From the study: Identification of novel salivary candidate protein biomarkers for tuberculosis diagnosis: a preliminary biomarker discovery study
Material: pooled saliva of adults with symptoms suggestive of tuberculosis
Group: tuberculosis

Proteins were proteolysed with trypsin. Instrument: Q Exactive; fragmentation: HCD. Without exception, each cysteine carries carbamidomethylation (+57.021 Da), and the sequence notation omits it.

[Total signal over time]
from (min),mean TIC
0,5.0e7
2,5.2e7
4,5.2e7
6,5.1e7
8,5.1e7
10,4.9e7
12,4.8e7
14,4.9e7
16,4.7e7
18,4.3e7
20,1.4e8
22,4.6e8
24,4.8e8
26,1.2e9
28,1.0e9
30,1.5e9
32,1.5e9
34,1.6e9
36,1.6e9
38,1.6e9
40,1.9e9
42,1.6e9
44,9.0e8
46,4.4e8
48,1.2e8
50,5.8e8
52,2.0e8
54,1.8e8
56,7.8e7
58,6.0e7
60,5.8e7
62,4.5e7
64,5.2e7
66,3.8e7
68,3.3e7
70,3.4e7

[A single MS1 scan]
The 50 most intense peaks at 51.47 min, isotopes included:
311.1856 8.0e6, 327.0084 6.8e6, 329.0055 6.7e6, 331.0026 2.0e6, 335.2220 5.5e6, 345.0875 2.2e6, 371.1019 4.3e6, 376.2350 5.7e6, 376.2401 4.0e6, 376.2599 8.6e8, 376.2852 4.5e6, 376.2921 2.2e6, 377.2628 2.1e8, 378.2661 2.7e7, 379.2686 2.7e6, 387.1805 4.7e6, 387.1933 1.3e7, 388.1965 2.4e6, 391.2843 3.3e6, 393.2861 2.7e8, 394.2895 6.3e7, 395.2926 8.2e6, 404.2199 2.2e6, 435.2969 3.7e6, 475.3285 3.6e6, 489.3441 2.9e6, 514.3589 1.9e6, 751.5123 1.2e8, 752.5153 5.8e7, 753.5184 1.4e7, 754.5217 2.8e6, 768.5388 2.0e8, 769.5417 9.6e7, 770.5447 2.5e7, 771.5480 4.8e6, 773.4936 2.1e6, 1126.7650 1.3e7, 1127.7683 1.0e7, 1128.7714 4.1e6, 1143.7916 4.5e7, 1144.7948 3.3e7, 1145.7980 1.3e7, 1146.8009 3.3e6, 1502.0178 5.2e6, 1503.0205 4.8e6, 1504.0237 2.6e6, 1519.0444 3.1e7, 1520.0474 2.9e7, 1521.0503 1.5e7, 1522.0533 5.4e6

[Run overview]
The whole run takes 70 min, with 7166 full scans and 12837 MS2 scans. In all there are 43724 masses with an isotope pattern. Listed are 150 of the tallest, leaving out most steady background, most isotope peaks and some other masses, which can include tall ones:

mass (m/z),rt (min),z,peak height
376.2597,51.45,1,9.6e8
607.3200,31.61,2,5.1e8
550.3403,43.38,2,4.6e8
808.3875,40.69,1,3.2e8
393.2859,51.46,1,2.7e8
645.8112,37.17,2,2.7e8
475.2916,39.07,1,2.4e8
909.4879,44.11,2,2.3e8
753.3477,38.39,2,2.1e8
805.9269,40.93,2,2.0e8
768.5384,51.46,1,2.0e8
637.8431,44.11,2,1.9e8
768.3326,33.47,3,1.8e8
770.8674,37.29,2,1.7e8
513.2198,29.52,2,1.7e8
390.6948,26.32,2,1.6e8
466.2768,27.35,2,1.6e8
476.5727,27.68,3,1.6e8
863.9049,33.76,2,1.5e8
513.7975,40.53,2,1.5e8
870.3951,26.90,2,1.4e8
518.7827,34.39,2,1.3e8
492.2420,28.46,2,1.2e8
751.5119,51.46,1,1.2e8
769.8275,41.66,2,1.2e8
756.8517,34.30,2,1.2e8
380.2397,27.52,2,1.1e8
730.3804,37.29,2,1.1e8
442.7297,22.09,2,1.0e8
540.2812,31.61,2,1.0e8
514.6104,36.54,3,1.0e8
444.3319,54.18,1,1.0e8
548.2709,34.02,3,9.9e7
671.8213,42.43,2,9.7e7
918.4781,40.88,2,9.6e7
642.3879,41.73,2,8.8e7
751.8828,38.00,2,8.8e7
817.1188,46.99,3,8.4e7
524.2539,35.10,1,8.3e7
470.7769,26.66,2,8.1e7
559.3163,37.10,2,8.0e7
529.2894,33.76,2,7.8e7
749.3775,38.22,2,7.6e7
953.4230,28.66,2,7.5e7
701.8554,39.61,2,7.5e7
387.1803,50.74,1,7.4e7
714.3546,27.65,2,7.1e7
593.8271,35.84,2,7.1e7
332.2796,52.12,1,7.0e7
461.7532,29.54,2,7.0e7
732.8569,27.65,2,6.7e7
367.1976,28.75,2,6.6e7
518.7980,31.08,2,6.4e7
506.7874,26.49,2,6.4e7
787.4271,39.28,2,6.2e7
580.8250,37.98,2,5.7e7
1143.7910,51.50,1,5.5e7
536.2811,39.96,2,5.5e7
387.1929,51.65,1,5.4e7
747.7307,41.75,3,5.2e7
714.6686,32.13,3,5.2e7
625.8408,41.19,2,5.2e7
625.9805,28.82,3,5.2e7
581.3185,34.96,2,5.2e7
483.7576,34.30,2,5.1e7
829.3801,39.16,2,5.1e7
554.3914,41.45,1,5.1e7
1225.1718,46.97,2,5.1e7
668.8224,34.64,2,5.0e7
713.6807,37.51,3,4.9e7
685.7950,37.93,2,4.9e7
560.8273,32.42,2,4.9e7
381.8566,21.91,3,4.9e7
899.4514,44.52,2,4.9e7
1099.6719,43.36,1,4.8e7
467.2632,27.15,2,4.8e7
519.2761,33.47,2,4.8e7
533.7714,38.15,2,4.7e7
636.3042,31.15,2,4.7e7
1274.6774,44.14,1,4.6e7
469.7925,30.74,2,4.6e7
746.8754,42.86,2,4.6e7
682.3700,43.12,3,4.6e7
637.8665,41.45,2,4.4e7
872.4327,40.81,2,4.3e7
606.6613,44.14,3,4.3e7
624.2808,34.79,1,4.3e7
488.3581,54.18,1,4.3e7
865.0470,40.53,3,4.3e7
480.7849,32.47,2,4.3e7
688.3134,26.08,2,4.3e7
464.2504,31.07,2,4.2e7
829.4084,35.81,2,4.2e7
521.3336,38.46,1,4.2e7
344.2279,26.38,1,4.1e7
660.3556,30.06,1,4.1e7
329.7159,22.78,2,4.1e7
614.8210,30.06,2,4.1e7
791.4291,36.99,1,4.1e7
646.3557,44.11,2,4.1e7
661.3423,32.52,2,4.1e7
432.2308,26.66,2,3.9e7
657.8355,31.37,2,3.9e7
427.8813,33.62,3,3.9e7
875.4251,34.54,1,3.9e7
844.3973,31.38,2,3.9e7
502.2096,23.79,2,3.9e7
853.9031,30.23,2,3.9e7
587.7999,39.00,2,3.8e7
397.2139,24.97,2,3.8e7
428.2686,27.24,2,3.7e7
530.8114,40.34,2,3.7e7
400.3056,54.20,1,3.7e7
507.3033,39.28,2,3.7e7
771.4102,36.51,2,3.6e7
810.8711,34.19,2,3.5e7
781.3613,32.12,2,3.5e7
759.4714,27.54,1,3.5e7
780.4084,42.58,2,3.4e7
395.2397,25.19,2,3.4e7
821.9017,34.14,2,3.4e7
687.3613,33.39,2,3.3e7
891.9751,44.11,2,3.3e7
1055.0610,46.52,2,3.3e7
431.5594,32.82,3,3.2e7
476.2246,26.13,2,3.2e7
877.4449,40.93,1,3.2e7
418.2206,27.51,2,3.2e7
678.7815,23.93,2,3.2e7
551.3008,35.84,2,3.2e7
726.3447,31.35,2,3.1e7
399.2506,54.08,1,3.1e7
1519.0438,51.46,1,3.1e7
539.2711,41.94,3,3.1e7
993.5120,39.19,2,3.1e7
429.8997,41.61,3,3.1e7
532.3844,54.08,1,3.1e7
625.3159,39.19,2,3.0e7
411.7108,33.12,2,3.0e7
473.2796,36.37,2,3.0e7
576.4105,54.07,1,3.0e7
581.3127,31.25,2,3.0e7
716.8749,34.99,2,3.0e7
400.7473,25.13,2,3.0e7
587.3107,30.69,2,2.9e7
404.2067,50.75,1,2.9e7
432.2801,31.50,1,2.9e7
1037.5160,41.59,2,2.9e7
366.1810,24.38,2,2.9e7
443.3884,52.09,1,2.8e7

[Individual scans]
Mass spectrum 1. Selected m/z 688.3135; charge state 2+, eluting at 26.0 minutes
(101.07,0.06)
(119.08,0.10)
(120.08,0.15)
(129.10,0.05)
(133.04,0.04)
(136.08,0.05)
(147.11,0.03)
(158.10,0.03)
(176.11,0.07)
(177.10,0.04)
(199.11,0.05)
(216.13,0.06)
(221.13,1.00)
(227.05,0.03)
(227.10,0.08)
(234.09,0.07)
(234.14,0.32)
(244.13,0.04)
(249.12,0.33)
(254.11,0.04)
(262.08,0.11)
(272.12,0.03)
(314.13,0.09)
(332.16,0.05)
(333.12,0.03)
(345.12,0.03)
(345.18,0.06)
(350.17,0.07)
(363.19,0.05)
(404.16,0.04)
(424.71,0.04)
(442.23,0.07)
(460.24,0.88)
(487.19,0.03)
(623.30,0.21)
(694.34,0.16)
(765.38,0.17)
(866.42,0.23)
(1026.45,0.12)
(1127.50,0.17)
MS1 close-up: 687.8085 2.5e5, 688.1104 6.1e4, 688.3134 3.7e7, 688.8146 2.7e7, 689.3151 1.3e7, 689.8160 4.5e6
Peptide: TFTCTAAYPESK (confidence 0.99)
Peak labels:
  147.11 y1
  234.14 y2
  363.19 y3
  460.24 y4
  623.30 y5
  694.34 y6
  765.38 y7
  866.42 y8
  1026.45 y9
  1127.50 y10
  249.12 b2
  350.17 b3
  129.10 y1-H2O
  216.13 y2-H2O
  345.18 y3-H2O
  442.23 y4-H2O
  424.71 y8-H2O++
  332.16 b3-H2O
  221.13 a2
  199.11 int PE-CO
  227.10 int PE
  234.09 int TC-CO
  244.13 int TAA
  262.08 int TC
  314.13 int PES
  333.12 int CTA
  404.16 int CTAA
  120.08 imm F
  133.04 imm C(cam)
  136.08 imm Y

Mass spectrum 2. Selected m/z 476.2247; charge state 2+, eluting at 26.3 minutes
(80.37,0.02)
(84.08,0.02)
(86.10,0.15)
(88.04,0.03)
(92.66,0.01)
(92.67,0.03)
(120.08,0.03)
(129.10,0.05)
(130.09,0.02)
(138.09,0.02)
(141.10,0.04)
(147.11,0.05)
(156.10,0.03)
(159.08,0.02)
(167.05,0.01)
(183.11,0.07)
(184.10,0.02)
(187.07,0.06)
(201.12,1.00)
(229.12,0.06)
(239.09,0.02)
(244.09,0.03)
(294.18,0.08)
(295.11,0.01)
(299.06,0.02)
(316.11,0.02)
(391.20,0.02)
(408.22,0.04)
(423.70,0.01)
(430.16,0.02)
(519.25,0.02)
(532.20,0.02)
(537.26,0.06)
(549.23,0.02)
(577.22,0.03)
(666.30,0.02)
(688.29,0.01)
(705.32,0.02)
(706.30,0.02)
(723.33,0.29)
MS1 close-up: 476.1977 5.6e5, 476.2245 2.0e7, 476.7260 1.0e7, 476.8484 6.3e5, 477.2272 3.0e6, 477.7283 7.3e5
Peptide: DLGEENFK (confidence 0.99)
Peak labels:
  147.11 y1
  294.18 y2
  408.22 y3
  537.26 y4
  666.30 y5
  723.33 y6
  229.12 b2
  129.10 y1-H2O
  130.09 y1-NH3
  391.20 y3-NH3
  519.25 y4-H2O
  705.32 y6-H2O
  706.30 y6-NH3
  88.04 a1
  201.12 a2
  159.08 int GE-CO
  187.07 int GE
  244.09 int EN
  316.11 int GEE
  430.16 int GEEN
  84.08 imm K-NH3
  86.10 imm L/I
  120.08 imm F

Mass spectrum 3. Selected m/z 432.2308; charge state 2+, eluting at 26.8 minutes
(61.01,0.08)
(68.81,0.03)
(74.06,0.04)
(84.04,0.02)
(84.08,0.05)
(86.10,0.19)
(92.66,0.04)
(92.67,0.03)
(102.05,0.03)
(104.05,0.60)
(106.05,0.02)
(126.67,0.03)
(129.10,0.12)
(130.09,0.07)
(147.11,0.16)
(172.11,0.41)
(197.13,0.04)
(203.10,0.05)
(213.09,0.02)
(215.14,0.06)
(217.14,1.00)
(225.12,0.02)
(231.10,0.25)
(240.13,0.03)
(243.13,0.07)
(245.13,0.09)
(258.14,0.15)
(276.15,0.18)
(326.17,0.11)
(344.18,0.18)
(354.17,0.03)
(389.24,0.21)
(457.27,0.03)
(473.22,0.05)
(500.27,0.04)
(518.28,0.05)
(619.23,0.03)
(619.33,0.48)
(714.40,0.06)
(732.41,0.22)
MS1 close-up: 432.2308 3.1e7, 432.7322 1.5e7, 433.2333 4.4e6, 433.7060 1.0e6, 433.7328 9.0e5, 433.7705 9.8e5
Peptide: MLTELEK (confidence 0.99)
Peak labels:
  147.11 y1
  276.15 y2
  389.24 y3
  518.28 y4
  619.33 y5
  732.41 y6
  245.13 b2
  129.10 y1-H2O
  130.09 y1-NH3
  258.14 y2-H2O
  500.27 y4-H2O
  714.40 y6-H2O
  217.14 a2
  197.13 int LT-H2O
  203.10 int TE-CO
  213.09 int TE-H2O
  215.14 int LT
  225.12 int EL-H2O
  231.10 int TE
  243.13 int EL
  326.17 int LTE-H2O
  344.18 int LTE
  457.27 int LTEL
  473.22 int TELE
  74.06 imm T
  84.04 imm E-H2O
  84.08 imm K-NH3
  86.10 imm L/I
  102.05 imm E
  104.05 imm M

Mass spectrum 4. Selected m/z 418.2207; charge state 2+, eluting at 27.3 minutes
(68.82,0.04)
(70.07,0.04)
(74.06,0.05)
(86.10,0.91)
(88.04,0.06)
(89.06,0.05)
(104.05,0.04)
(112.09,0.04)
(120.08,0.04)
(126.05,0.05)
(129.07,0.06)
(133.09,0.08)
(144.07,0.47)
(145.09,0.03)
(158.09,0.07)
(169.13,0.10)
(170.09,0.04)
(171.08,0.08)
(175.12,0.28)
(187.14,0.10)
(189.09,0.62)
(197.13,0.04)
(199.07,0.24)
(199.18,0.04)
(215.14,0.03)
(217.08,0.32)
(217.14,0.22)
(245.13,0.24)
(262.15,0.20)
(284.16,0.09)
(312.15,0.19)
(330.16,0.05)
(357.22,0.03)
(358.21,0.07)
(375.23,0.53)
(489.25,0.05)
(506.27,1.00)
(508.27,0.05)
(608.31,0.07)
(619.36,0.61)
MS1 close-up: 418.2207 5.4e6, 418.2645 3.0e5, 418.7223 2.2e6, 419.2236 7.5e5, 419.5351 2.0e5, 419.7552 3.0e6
Peptide: DTLMISR (confidence 0.99)
Peak labels:
  175.12 y1
  262.15 y2
  375.23 y3
  506.27 y4
  619.36 y5
  217.08 b2
  330.16 b3
  158.09 y1-NH3
  245.13 y2-NH3
  357.22 y3-H2O
  358.21 y3-NH3
  489.25 y4-NH3
  199.07 b2-H2O
  312.15 b3-H2O
  88.04 a1
  189.09 a2
  187.14 int TL-CO
  197.13 int TL-H2O
  215.14 int TL
  74.06 imm T
  86.10 imm L/I
  104.05 imm M
  112.09 imm R-NH3

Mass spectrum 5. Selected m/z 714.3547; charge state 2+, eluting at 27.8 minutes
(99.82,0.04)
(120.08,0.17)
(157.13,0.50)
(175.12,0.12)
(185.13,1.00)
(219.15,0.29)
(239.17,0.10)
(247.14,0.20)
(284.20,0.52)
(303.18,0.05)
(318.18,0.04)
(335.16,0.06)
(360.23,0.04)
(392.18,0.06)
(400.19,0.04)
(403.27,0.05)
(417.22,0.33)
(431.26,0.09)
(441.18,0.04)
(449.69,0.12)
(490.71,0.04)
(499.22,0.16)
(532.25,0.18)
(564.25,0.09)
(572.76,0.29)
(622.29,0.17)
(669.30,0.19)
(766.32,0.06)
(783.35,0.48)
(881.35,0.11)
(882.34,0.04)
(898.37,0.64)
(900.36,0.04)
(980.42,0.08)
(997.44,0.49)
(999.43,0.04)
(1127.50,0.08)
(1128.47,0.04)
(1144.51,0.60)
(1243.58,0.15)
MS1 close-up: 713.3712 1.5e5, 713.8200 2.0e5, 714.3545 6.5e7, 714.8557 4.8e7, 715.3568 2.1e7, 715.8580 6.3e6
Peptide: ALVFVDNHDNQR (confidence 0.99)
Peak labels:
  175.12 y1
  303.18 y2
  417.22 y3
  532.25 y4
  669.30 y5
  783.35 y6
  392.18 y6++
  898.37 y7
  449.69 y7++
  997.44 y8
  499.22 y8++
  1144.51 y9
  572.76 y9++
  1243.58 y10
  622.29 y10++
  185.13 b2
  284.20 b3
  431.26 b4
  400.19 y3-NH3
  766.32 y6-NH3
  881.35 y7-NH3
  441.18 y7-NH3++
  490.71 y8-NH3++
  564.25 y9-NH3++
  157.13 a2
  403.27 a4
  219.15 int VF-CO
  247.14 int VF
  360.23 int LVF
  120.08 imm F

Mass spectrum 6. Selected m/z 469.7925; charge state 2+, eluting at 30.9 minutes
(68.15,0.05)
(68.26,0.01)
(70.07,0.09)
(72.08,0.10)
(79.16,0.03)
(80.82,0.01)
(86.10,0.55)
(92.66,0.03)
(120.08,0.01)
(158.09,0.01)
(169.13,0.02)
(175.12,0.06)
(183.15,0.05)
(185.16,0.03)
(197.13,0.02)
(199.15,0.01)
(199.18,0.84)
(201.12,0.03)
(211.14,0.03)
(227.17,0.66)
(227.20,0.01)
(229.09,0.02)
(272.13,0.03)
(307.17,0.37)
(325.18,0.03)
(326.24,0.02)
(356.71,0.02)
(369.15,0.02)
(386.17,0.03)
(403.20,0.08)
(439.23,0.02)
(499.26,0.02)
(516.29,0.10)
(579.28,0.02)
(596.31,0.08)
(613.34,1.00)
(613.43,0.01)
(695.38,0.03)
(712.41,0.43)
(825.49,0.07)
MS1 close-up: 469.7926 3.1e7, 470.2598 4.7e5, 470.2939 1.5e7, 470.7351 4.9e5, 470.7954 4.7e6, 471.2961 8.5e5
Peptide: IIVPLNNR (confidence 0.99)
Peak labels:
  175.12 y1
  403.20 y3
  516.29 y4
  613.34 y5
  307.17 y5++
  712.41 y6
  356.71 y6++
  825.49 y7
  227.17 b2
  326.24 b3
  158.09 y1-NH3
  272.13 y2-NH3
  386.17 y3-NH3
  499.26 y4-NH3
  596.31 y5-NH3
  695.38 y6-NH3
  199.18 a2
  169.13 int VP-CO
  183.15 int PL-CO
  197.13 int VP
  211.14 int PL
  229.09 int NN
  325.18 int PLN
  439.23 int PLNN
  70.07 imm P
  72.08 imm V
  86.10 imm L/I

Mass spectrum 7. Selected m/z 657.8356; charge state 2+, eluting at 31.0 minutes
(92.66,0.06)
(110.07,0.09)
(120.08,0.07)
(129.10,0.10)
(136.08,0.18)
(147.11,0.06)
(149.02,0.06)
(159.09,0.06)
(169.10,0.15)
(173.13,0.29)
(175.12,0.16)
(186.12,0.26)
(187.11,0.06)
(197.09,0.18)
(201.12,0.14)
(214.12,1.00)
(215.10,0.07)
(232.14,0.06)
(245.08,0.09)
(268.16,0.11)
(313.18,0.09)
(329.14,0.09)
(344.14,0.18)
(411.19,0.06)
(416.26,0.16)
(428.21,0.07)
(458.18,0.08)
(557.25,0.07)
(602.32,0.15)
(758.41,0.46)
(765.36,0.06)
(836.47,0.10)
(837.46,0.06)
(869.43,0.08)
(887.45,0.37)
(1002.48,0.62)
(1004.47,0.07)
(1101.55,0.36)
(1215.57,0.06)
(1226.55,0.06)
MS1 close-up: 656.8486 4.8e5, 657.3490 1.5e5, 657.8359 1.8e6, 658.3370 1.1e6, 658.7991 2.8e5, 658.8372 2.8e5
Peptide: VNVDEVGGEALGR (confidence 0.99)
Peak labels:
  175.12 y1
  232.14 y2
  416.26 y4
  602.32 y6
  758.41 y8
  887.45 y9
  1002.48 y10
  1101.55 y11
  214.12 b2
  313.18 b3
  428.21 b4
  557.25 b5
  197.09 b2-NH3
  411.19 b4-NH3
  186.12 a2
  187.11 int VD-CO
  215.10 int VD
  245.08 int DE
  329.14 int NVD
  344.14 int VDE
  458.18 int NVDE

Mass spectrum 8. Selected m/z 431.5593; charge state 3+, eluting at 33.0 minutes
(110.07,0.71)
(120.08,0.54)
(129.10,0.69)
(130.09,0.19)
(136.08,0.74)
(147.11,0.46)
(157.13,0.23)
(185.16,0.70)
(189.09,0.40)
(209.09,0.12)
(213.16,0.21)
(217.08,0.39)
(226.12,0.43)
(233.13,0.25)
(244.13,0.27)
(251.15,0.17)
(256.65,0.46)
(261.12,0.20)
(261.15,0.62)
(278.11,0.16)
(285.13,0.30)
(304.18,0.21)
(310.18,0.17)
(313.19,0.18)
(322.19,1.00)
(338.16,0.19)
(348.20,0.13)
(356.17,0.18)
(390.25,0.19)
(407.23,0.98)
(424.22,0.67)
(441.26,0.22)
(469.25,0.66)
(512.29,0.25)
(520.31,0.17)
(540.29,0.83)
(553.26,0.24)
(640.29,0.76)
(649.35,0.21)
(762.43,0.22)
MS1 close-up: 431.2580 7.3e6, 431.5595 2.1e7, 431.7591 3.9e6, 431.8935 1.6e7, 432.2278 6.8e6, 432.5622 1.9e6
Peptide: ALHFAISEYNK (confidence 0.99)
Peak labels:
  147.11 y1
  261.15 y2
  424.22 y3
  553.26 y4
  640.29 y5
  322.19 b3
  469.25 b4
  540.29 b5
  129.10 y1-H2O
  130.09 y1-NH3
  244.13 y2-NH3
  304.18 b3-H2O
  157.13 a2
  441.26 a4
  512.29 a5
  189.09 int SE-CO
  217.08 int SE
  251.15 int LH
  278.11 int YN
  285.13 int HF
  356.17 int HFA
  110.07 imm H
  120.08 imm F
  136.08 imm Y

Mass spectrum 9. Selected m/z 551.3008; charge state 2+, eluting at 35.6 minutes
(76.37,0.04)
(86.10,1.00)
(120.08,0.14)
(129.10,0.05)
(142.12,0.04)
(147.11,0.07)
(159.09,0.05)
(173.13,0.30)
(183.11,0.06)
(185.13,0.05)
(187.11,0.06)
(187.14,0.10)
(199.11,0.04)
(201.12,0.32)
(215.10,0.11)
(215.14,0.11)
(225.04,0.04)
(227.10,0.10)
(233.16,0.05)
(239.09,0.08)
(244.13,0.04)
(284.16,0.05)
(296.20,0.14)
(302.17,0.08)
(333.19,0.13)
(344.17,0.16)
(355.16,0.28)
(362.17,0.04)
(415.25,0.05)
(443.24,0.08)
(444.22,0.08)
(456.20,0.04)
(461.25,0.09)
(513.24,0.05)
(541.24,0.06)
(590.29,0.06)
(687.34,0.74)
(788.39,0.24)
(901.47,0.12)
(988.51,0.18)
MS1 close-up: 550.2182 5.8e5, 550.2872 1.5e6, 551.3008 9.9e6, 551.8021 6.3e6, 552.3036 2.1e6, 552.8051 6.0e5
Peptide: LSLTPEQWK (confidence 0.99)
Peak labels:
  147.11 y1
  333.19 y2
  461.25 y3
  590.29 y4
  687.34 y5
  344.17 y5++
  788.39 y6
  901.47 y7
  988.51 y8
  201.12 b2
  415.25 b4
  129.10 y1-H2O
  443.24 y3-H2O
  444.22 y3-NH3
  183.11 b2-H2O
  296.20 b3-H2O
  173.13 a2
  187.14 int LT-CO
  199.11 int TP
  215.14 int LT
  227.10 int PE
  284.16 int SLT-H2O
  302.17 int SLT
  355.16 int PEQ
  456.20 int TPEQ
  541.24 int PEQW
  86.10 imm L/I
  159.09 imm W

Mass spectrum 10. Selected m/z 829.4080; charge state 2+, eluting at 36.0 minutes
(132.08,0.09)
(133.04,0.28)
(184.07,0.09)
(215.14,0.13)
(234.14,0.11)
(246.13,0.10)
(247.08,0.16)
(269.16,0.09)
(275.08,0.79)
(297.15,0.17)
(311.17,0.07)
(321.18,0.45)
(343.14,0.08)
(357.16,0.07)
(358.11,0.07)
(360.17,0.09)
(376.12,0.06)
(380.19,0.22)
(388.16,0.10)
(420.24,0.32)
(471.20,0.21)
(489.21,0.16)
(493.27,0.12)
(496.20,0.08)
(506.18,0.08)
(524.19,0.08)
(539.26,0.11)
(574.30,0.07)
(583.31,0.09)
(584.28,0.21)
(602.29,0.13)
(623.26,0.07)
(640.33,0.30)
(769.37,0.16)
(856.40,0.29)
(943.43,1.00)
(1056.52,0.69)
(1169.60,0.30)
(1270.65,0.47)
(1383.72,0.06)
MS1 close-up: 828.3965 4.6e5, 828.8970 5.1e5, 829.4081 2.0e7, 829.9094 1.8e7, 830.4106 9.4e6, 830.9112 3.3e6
Peptide: GGCITLISSEGYVSSK (confidence 0.99)
Peak labels:
  234.14 y2
  321.18 y3
  420.24 y4
  583.31 y5
  640.33 y6
  769.37 y7
  856.40 y8
  943.43 y9
  1056.52 y10
  1169.60 y11
  1270.65 y12
  1383.72 y13
  275.08 b3
  388.16 b4
  489.21 b5
  602.29 b6
  471.20 b5-H2O
  584.28 b6-H2O
  247.08 a3
  360.17 a4
  574.30 a6
  215.14 int IT
  133.04 imm C(cam)

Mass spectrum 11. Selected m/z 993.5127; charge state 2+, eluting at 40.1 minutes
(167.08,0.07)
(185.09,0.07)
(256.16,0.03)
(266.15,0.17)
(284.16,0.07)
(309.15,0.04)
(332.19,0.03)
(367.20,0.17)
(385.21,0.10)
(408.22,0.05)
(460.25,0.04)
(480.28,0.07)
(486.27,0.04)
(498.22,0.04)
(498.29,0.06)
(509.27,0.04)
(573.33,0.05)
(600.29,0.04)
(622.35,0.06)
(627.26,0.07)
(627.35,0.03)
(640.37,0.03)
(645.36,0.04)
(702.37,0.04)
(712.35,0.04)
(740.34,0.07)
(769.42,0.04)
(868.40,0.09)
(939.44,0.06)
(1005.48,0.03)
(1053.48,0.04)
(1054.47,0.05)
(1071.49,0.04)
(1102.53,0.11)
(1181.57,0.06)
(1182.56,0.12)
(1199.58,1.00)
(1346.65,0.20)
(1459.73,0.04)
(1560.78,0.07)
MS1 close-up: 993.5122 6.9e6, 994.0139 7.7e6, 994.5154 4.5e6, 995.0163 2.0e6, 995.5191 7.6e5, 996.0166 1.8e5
Peptide: AAPSVTLFPPSSEELQANK (confidence 0.99)
Peak labels:
  332.19 y3
  460.25 y4
  573.33 y5
  702.37 y6
  1005.48 y9
  1102.53 y10
  1199.58 y11
  600.29 y11++
  1346.65 y12
  1459.73 y13
  1560.78 y14
  640.37 b7
  1181.57 y11-H2O
  1182.56 y11-NH3
  309.15 b4-H2O
  408.22 b5-H2O
  509.27 b6-H2O
  622.35 b7-H2O
  769.42 b8-H2O
  167.08 int PS-H2O
  185.09 int PS
  266.15 int PSV-H2O
  284.16 int PSV
  385.21 int PSVT
  498.22 int PPSSE
  498.29 int PSVTL
  627.26 int PPSSEE
  645.36 int PSVTLF

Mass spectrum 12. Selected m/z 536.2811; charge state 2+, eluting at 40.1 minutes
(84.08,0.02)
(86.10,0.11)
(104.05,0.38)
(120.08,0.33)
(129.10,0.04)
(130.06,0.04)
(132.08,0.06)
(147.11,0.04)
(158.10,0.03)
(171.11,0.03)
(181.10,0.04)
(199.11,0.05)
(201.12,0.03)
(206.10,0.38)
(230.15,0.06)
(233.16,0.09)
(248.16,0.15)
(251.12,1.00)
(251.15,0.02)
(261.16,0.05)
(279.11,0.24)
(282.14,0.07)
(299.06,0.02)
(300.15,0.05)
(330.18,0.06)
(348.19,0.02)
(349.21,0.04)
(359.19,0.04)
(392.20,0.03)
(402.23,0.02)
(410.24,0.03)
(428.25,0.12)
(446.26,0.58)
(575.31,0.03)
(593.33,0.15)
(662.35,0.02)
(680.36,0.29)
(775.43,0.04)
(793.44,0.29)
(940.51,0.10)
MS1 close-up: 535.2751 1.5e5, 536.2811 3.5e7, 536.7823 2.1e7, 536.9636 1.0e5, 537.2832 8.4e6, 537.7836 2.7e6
Peptide: MFLSFPTTK (confidence 0.99)
Peak labels:
  147.11 y1
  248.16 y2
  349.21 y3
  446.26 y4
  593.33 y5
  680.36 y6
  793.44 y7
  940.51 y8
  279.11 b2
  392.20 b3
  129.10 y1-H2O
  230.15 y2-H2O
  428.25 y4-H2O
  575.31 y5-H2O
  662.35 y6-H2O
  775.43 y7-H2O
  251.12 a2
  171.11 int PT-CO
  181.10 int PT-H2O
  199.11 int PT
  201.12 int LS
  233.16 int FL-CO
  261.16 int FL
  282.14 int PTT-H2O
  300.15 int PTT
  330.18 int FLS-H2O
  348.19 int FLS
  84.08 imm K-NH3
  86.10 imm L/I
  104.05 imm M
  120.08 imm F

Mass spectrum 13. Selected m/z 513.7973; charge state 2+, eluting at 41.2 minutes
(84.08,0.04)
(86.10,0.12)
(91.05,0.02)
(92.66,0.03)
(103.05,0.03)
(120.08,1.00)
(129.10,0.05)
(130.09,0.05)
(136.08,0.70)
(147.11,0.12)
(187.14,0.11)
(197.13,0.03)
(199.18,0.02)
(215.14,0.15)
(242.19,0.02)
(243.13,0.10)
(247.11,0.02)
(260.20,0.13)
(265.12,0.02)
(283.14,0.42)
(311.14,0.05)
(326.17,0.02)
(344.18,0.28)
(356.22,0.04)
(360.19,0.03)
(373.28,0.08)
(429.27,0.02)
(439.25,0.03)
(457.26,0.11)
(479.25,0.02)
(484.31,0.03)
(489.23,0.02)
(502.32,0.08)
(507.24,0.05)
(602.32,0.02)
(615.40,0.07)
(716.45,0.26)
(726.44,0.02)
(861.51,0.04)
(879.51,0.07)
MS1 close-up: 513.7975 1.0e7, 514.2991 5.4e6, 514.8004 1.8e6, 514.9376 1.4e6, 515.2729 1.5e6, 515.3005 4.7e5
Peptide: FYTIEILK (confidence 0.99)
Peak labels:
  147.11 y1
  260.20 y2
  373.28 y3
  502.32 y4
  615.40 y5
  716.45 y6
  879.51 y7
  311.14 b2
  129.10 y1-H2O
  130.09 y1-NH3
  242.19 y2-H2O
  484.31 y4-H2O
  861.51 y7-H2O
  283.14 a2
  187.14 int TI-CO
  197.13 int TI-H2O
  215.14 int TI
  243.13 int IE
  247.11 int YT-H2O
  265.12 int YT
  326.17 int TIE-H2O
  344.18 int TIE
  356.22 int IEI
  457.26 int TIEI
  507.24 int YTIE
  84.08 imm K-NH3
  86.10 imm L/I
  120.08 imm F
  136.08 imm Y

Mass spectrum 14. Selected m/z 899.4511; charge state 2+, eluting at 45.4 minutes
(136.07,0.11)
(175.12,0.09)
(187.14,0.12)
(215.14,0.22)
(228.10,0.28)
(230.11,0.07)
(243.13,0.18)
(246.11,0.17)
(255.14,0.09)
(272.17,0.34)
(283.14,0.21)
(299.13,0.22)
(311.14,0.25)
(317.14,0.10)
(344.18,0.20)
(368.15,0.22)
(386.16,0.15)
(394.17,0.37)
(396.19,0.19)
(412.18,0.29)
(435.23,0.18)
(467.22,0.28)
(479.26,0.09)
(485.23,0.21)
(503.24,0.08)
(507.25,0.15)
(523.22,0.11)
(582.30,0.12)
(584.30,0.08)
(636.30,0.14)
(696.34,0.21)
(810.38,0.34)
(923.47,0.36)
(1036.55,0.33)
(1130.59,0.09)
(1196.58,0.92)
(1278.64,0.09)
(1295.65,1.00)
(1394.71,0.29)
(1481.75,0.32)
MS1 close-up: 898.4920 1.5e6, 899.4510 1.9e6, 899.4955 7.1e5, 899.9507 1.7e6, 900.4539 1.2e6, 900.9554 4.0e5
Peptide: SGTASVVCLLNNFYPR (confidence 0.99)
Peak labels:
  175.12 y1
  272.17 y2
  435.23 y3
  582.30 y4
  696.34 y5
  810.38 y6
  923.47 y7
  1036.55 y8
  1196.58 y9
  1295.65 y10
  1394.71 y11
  1481.75 y12
  246.11 b3
  317.14 b4
  503.24 b6
  255.14 y2-NH3
  228.10 b3-H2O
  299.13 b4-H2O
  386.16 b5-H2O
  485.23 b6-H2O
  584.30 b7-H2O
  230.11 int GTA
  283.14 int FY-CO
  311.14 int FY
  136.07 imm Y

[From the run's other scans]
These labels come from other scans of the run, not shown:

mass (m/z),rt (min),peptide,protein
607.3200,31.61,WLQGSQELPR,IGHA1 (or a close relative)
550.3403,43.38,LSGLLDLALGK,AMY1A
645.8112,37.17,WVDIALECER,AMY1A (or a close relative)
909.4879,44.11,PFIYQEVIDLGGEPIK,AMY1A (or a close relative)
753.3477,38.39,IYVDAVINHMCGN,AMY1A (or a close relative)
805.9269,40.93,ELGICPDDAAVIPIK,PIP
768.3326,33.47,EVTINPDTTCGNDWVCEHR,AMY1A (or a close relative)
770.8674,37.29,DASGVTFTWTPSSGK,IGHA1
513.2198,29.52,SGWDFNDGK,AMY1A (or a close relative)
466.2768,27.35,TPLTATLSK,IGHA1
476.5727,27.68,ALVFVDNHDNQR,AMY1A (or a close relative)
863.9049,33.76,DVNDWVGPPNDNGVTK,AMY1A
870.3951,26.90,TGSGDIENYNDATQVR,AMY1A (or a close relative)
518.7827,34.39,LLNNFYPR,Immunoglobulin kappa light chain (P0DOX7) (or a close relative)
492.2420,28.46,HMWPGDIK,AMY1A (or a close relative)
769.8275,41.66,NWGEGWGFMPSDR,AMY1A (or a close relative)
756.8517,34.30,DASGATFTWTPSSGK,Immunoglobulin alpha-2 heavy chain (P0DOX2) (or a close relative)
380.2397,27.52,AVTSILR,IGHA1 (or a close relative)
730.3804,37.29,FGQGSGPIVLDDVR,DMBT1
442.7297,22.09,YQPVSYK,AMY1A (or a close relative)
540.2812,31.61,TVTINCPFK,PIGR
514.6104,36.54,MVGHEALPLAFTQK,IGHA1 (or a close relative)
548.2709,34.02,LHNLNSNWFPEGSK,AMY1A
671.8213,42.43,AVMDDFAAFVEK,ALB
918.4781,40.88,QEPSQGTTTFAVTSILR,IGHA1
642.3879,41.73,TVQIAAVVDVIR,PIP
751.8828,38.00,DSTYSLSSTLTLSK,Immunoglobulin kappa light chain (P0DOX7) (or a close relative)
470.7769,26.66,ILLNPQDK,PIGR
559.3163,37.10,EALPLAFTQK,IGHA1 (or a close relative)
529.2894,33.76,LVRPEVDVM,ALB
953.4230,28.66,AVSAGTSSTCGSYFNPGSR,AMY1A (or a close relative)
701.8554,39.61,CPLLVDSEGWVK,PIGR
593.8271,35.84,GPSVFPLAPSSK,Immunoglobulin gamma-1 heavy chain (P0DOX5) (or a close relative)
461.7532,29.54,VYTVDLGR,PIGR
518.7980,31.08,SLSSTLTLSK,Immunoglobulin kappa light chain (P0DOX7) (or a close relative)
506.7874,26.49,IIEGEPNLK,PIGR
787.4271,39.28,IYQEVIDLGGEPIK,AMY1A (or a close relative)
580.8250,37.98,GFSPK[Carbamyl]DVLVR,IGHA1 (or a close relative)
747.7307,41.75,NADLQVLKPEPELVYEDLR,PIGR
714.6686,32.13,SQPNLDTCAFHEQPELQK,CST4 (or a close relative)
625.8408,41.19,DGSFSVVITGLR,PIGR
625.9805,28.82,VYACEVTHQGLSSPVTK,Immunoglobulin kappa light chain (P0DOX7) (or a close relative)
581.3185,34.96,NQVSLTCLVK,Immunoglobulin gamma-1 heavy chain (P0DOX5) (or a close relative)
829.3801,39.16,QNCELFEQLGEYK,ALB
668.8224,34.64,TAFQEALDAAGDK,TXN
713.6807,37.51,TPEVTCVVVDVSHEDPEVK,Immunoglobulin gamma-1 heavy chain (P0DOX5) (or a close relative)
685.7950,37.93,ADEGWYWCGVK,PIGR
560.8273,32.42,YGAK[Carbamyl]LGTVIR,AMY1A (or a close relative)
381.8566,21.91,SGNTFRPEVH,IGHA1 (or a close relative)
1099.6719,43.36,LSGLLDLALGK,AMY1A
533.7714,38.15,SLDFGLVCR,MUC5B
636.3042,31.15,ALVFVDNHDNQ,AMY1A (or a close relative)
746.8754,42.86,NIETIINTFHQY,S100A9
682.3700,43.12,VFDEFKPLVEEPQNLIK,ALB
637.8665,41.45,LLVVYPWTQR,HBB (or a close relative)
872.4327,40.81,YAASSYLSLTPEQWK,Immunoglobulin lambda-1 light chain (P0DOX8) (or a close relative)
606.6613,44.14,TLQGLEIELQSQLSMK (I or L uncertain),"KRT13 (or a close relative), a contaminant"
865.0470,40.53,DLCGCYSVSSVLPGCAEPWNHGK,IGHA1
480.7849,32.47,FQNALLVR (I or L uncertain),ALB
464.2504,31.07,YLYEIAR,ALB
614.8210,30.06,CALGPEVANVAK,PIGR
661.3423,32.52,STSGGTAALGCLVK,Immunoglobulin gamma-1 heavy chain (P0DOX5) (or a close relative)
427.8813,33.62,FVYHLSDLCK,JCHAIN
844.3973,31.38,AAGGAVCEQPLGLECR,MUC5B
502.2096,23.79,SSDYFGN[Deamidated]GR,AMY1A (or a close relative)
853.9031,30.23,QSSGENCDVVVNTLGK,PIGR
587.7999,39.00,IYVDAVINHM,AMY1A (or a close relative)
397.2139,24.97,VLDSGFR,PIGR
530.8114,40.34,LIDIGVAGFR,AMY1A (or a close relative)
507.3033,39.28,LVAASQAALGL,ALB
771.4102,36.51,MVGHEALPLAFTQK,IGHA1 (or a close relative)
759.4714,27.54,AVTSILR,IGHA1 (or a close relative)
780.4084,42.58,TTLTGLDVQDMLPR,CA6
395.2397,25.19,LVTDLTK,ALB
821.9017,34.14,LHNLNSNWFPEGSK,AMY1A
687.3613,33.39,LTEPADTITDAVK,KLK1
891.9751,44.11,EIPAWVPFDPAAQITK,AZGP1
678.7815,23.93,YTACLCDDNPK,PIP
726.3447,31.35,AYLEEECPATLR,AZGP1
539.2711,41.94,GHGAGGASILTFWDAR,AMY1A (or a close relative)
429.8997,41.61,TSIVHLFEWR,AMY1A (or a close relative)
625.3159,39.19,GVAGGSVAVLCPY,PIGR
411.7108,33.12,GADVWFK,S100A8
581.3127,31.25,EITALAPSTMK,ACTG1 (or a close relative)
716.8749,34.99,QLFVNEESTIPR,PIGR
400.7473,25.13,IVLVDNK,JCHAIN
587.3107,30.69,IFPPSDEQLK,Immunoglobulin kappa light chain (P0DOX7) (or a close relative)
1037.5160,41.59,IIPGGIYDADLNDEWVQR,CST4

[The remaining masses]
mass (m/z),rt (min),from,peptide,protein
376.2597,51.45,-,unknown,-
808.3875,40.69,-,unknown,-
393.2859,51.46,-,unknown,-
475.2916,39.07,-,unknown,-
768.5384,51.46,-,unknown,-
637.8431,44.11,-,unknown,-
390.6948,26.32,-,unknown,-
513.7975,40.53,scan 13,FYTIEILK,PIP
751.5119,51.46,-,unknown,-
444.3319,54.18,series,"likely a PEG-type polymer or detergent, in a series 44.026 Da apart in neutral mass",-
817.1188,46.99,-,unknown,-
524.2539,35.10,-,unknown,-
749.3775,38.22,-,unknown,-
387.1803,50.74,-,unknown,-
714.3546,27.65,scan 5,ALVFVDNHDNQR,AMY1A (or a close relative)
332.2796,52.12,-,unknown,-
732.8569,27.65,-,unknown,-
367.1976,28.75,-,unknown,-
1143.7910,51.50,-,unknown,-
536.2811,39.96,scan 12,MFLSFPTTK,HBA1 (or a close relative)
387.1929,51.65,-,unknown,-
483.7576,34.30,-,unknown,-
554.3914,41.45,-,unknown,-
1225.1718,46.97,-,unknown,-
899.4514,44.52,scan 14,SGTASVVCLLNNFYPR,Immunoglobulin kappa light chain (P0DOX7) (or a close relative)
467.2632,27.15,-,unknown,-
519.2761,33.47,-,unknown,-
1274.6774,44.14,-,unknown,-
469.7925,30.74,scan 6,IIVPLNNR,JCHAIN
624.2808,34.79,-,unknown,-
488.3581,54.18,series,"likely a PEG-type polymer or detergent, in a series 44.026 Da apart in neutral mass",-
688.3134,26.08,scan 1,TFTCTAAYPESK,IGHA1
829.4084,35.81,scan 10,GGCITLISSEGYVSSK,PIGR
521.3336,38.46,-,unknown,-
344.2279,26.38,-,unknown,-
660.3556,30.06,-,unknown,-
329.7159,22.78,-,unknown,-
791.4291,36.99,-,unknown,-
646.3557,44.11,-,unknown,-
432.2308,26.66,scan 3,MLTELEK,S100A8
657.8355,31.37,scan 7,VNVDEVGGEALGR,HBB (or a close relative)
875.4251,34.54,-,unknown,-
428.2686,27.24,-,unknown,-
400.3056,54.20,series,"likely a PEG-type polymer or detergent, in a series 44.026 Da apart in neutral mass",-
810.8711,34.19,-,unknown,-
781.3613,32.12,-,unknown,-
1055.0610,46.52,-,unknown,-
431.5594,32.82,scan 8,ALHFAISEYNK,CST4 (or a close relative)
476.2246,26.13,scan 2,DLGEENFK,ALB
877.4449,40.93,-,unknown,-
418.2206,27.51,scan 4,DTLMISR,Immunoglobulin gamma-1 heavy chain (P0DOX5) (or a close relative)
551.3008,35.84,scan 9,LSLTPEQWK,Immunoglobulin lambda-1 light chain (P0DOX8) (or a close relative)
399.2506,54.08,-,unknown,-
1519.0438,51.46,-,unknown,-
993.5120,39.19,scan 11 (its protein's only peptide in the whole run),AAPSVTLFPPSSEELQANK,IGLC2 (or a close relative) (rests on one peptide)
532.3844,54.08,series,"likely a PEG-type polymer or detergent, in a series 44.026 Da apart in neutral mass",-
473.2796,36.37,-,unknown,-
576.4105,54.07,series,"likely a PEG-type polymer or detergent, in a series 44.026 Da apart in neutral mass",-
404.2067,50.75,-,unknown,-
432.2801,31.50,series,"likely a PEG-type polymer or detergent, in a series 44.026 Da apart in neutral mass",-
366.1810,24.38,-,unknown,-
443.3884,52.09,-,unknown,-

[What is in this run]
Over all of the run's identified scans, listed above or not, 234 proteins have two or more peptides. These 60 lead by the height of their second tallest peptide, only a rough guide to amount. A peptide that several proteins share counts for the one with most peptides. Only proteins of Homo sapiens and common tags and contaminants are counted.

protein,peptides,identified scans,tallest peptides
"Alpha-amylase 1A (AMY1A, P0DUB6)",95,436,4.6e8 2.7e8 2.3e8
"Immunoglobulin heavy constant alpha 1 (IGHA1, P01876)",46,169,5.1e8 1.7e8 1.6e8
"Prolactin-inducible protein (PIP, P12273)",19,58,2.0e8 1.5e8 8.8e7
Immunoglobulin kappa light chain (P0DOX7),28,98,1.3e8 1.1e8 8.8e7
"Albumin (ALB, P02768)",86,240,1.2e8 9.7e7 7.8e7
"Polymeric immunoglobulin receptor (PIGR, P01833)",69,179,1.0e8 8.1e7 7.5e7
Immunoglobulin gamma-1 heavy chain (P0DOX5) (or a close relative),27,73,7.1e7 5.2e7 4.9e7
"Mucin-5B (MUC5B, Q9HC84)",81,149,4.7e7 3.9e7 3.2e7
"Hemoglobin subunit beta (HBB, P68871)",10,42,4.4e7 3.9e7 3.7e7
"Immunoglobulin J chain (JCHAIN, P01591)",11,31,4.6e7 3.9e7 3.0e7
"Protein S100-A8 (S100A8, P05109)",8,22,9.1e7 3.9e7 3.0e7
"Cystatin-S (CST4, P01036)",18,52,5.2e7 3.2e7 2.9e7
Immunoglobulin lambda-1 light chain (P0DOX8) (or a close relative),15,37,4.3e7 3.2e7 2.0e7
"Zinc-alpha-2-glycoprotein (AZGP1, P25311)",25,59,3.3e7 3.1e7 2.3e7
"Actin, cytoplasmic 2 (ACTG1, P63261)",29,62,3.0e7 3.0e7 2.6e7
"Protein S100-A9 (S100A9, P06702)",11,30,4.6e7 2.6e7 2.3e7
"Thioredoxin (TXN, P10599)",6,15,5.0e7 2.5e7 1.4e7
"Immunoglobulin heavy constant mu (IGHM, P01871)",30,73,2.4e7 2.4e7 2.2e7
"Keratin, type II cytoskeletal 6A (KRT6A, P02538), a common contaminant",30,54,3.5e7 2.4e7 2.1e7
"Keratin, type I cytoskeletal 13 (KRT13, P13646), a common contaminant",31,53,4.3e7 2.3e7 1.3e7
"14-3-3 protein sigma (SFN, P31947)",15,37,3.1e7 2.3e7 1.9e7
"Cystatin-B (CSTB, P04080)",13,34,1.9e7 1.8e7 9.5e6
"Alpha-enolase (ENO1, P06733)",19,37,2.2e7 1.7e7 1.4e7
"Glutathione S-transferase P (GSTP1, P09211)",14,26,1.9e7 1.6e7 1.1e7
"Haptoglobin (HP, P00738)",12,23,2.1e7 1.5e7 9.1e6
"Cystatin-D (CST5, P28325)",9,15,1.8e7 1.5e7 7.2e6
"Fatty acid-binding protein 5 (FABP5, Q01469)",10,20,1.5e7 1.4e7 1.0e7
"Hemoglobin subunit alpha (HBA1, P69905)",10,35,5.5e7 1.3e7 1.1e7
"Carbonic anhydrase 6 (CA6, P23280)",14,25,3.4e7 1.3e7 8.2e6
"Interleukin-1 receptor antagonist protein (IL1RN, P18510)",7,20,1.7e7 1.3e7 6.5e6
"Cystatin-SA (CST2, P09228)",6,9,1.7e7 1.2e7 1.1e7
Immunoglobulin alpha-2 heavy chain (P0DOX2),20,64,1.2e8 1.1e7 4.2e6
"Protein LEG1 homolog (LEG1, Q6P5S2)",13,23,1.2e7 1.1e7 1.0e7
"Pancreatic adenocarcinoma up-regulated factor (ZG16B, Q96DA0)",6,14,1.2e7 1.1e7 1.0e7
"Immunoglobulin kappa variable 3-20 (IGKV3-20, P01619)",4,9,1.1e7 1.1e7 5.1e6
"Small proline-rich protein 3 (SPRR3, Q9UBC9)",9,16,1.3e7 1.0e7 6.3e6
"Alpha-2-macroglobulin-like protein 1 (A2ML1, A8K2U0)",49,81,9.9e6 9.5e6 9.3e6
"Keratin, type II cytoskeletal 4 (KRT4, P19013), a common contaminant",23,39,1.2e7 9.2e6 6.8e6
"BPI fold-containing family B member 2 (BPIFB2, Q8N4F0)",13,24,1.1e7 9.2e6 7.1e6
"Alpha-1-antitrypsin (SERPINA1, P01009)",19,37,1.2e7 8.8e6 6.8e6
"Scavenger receptor cysteine-rich domain-containing protein DMBT1 (DMBT1, Q9UGM3)",19,36,1.1e8 8.8e6 7.4e6
"BPI fold-containing family A member 2 (BPIFA2, Q96DR5)",12,22,1.6e7 8.3e6 8.0e6
"Glyceraldehyde-3-phosphate dehydrogenase (GAPDH, P04406)",14,25,9.7e6 8.2e6 7.8e6
"Immunoglobulin kappa variable 3D-11 (IGKV3D-11, A0A0A0MRZ8) (or a close relative)",2,2,8.1e6 8.0e6
"Serine protease 1 (PRSS1, P00760, Bos taurus), a common contaminant",11,12,8.7e6 7.9e6 4.5e6
"Kallikrein-1 (KLK1, P06870)",9,20,3.3e7 7.7e6 7.3e6
"Protein-glutamine gamma-glutamyltransferase E (TGM3, Q08188)",25,40,8.0e6 7.1e6 6.8e6
"Lactoperoxidase (LPO, P22079)",21,35,9.3e6 7.1e6 4.8e6
"Leukocyte elastase inhibitor (SERPINB1, P30740)",15,23,1.1e7 7.1e6 5.1e6
"Transcobalamin-1 (TCN1, P20061)",11,15,8.4e6 7.1e6 6.6e6
"Lactotransferrin (LTF, P02788)",31,45,7.0e6 6.9e6 6.8e6
"Protein disulfide-isomerase (P4HB, P07237)",21,30,6.9e6 6.9e6 6.1e6
"Immunoglobulin heavy constant gamma 2 (IGHG2, P01859)",5,11,1.3e7 6.7e6 5.2e6
"Serpin B3 (SERPINB3, P29508)",14,35,1.2e7 6.6e6 6.1e6
"Cystatin-SN (CST1, P01037)",4,9,1.4e7 6.5e6 3.0e6
"14-3-3 protein zeta/delta (YWHAZ, P63104)",9,18,1.0e7 6.4e6 4.6e6
"Serotransferrin (TF, P02787)",22,34,6.5e6 5.9e6 5.8e6
"Annexin A1 (ANXA1, P04083)",17,25,6.2e6 5.6e6 4.1e6
"Fructose-bisphosphate aldolase A (ALDOA, P04075)",12,18,5.6e6 5.6e6 3.1e6
"6-phosphogluconate dehydrogenase, decarboxylating (PGD, P52209)",15,29,5.7e6 5.4e6 5.2e6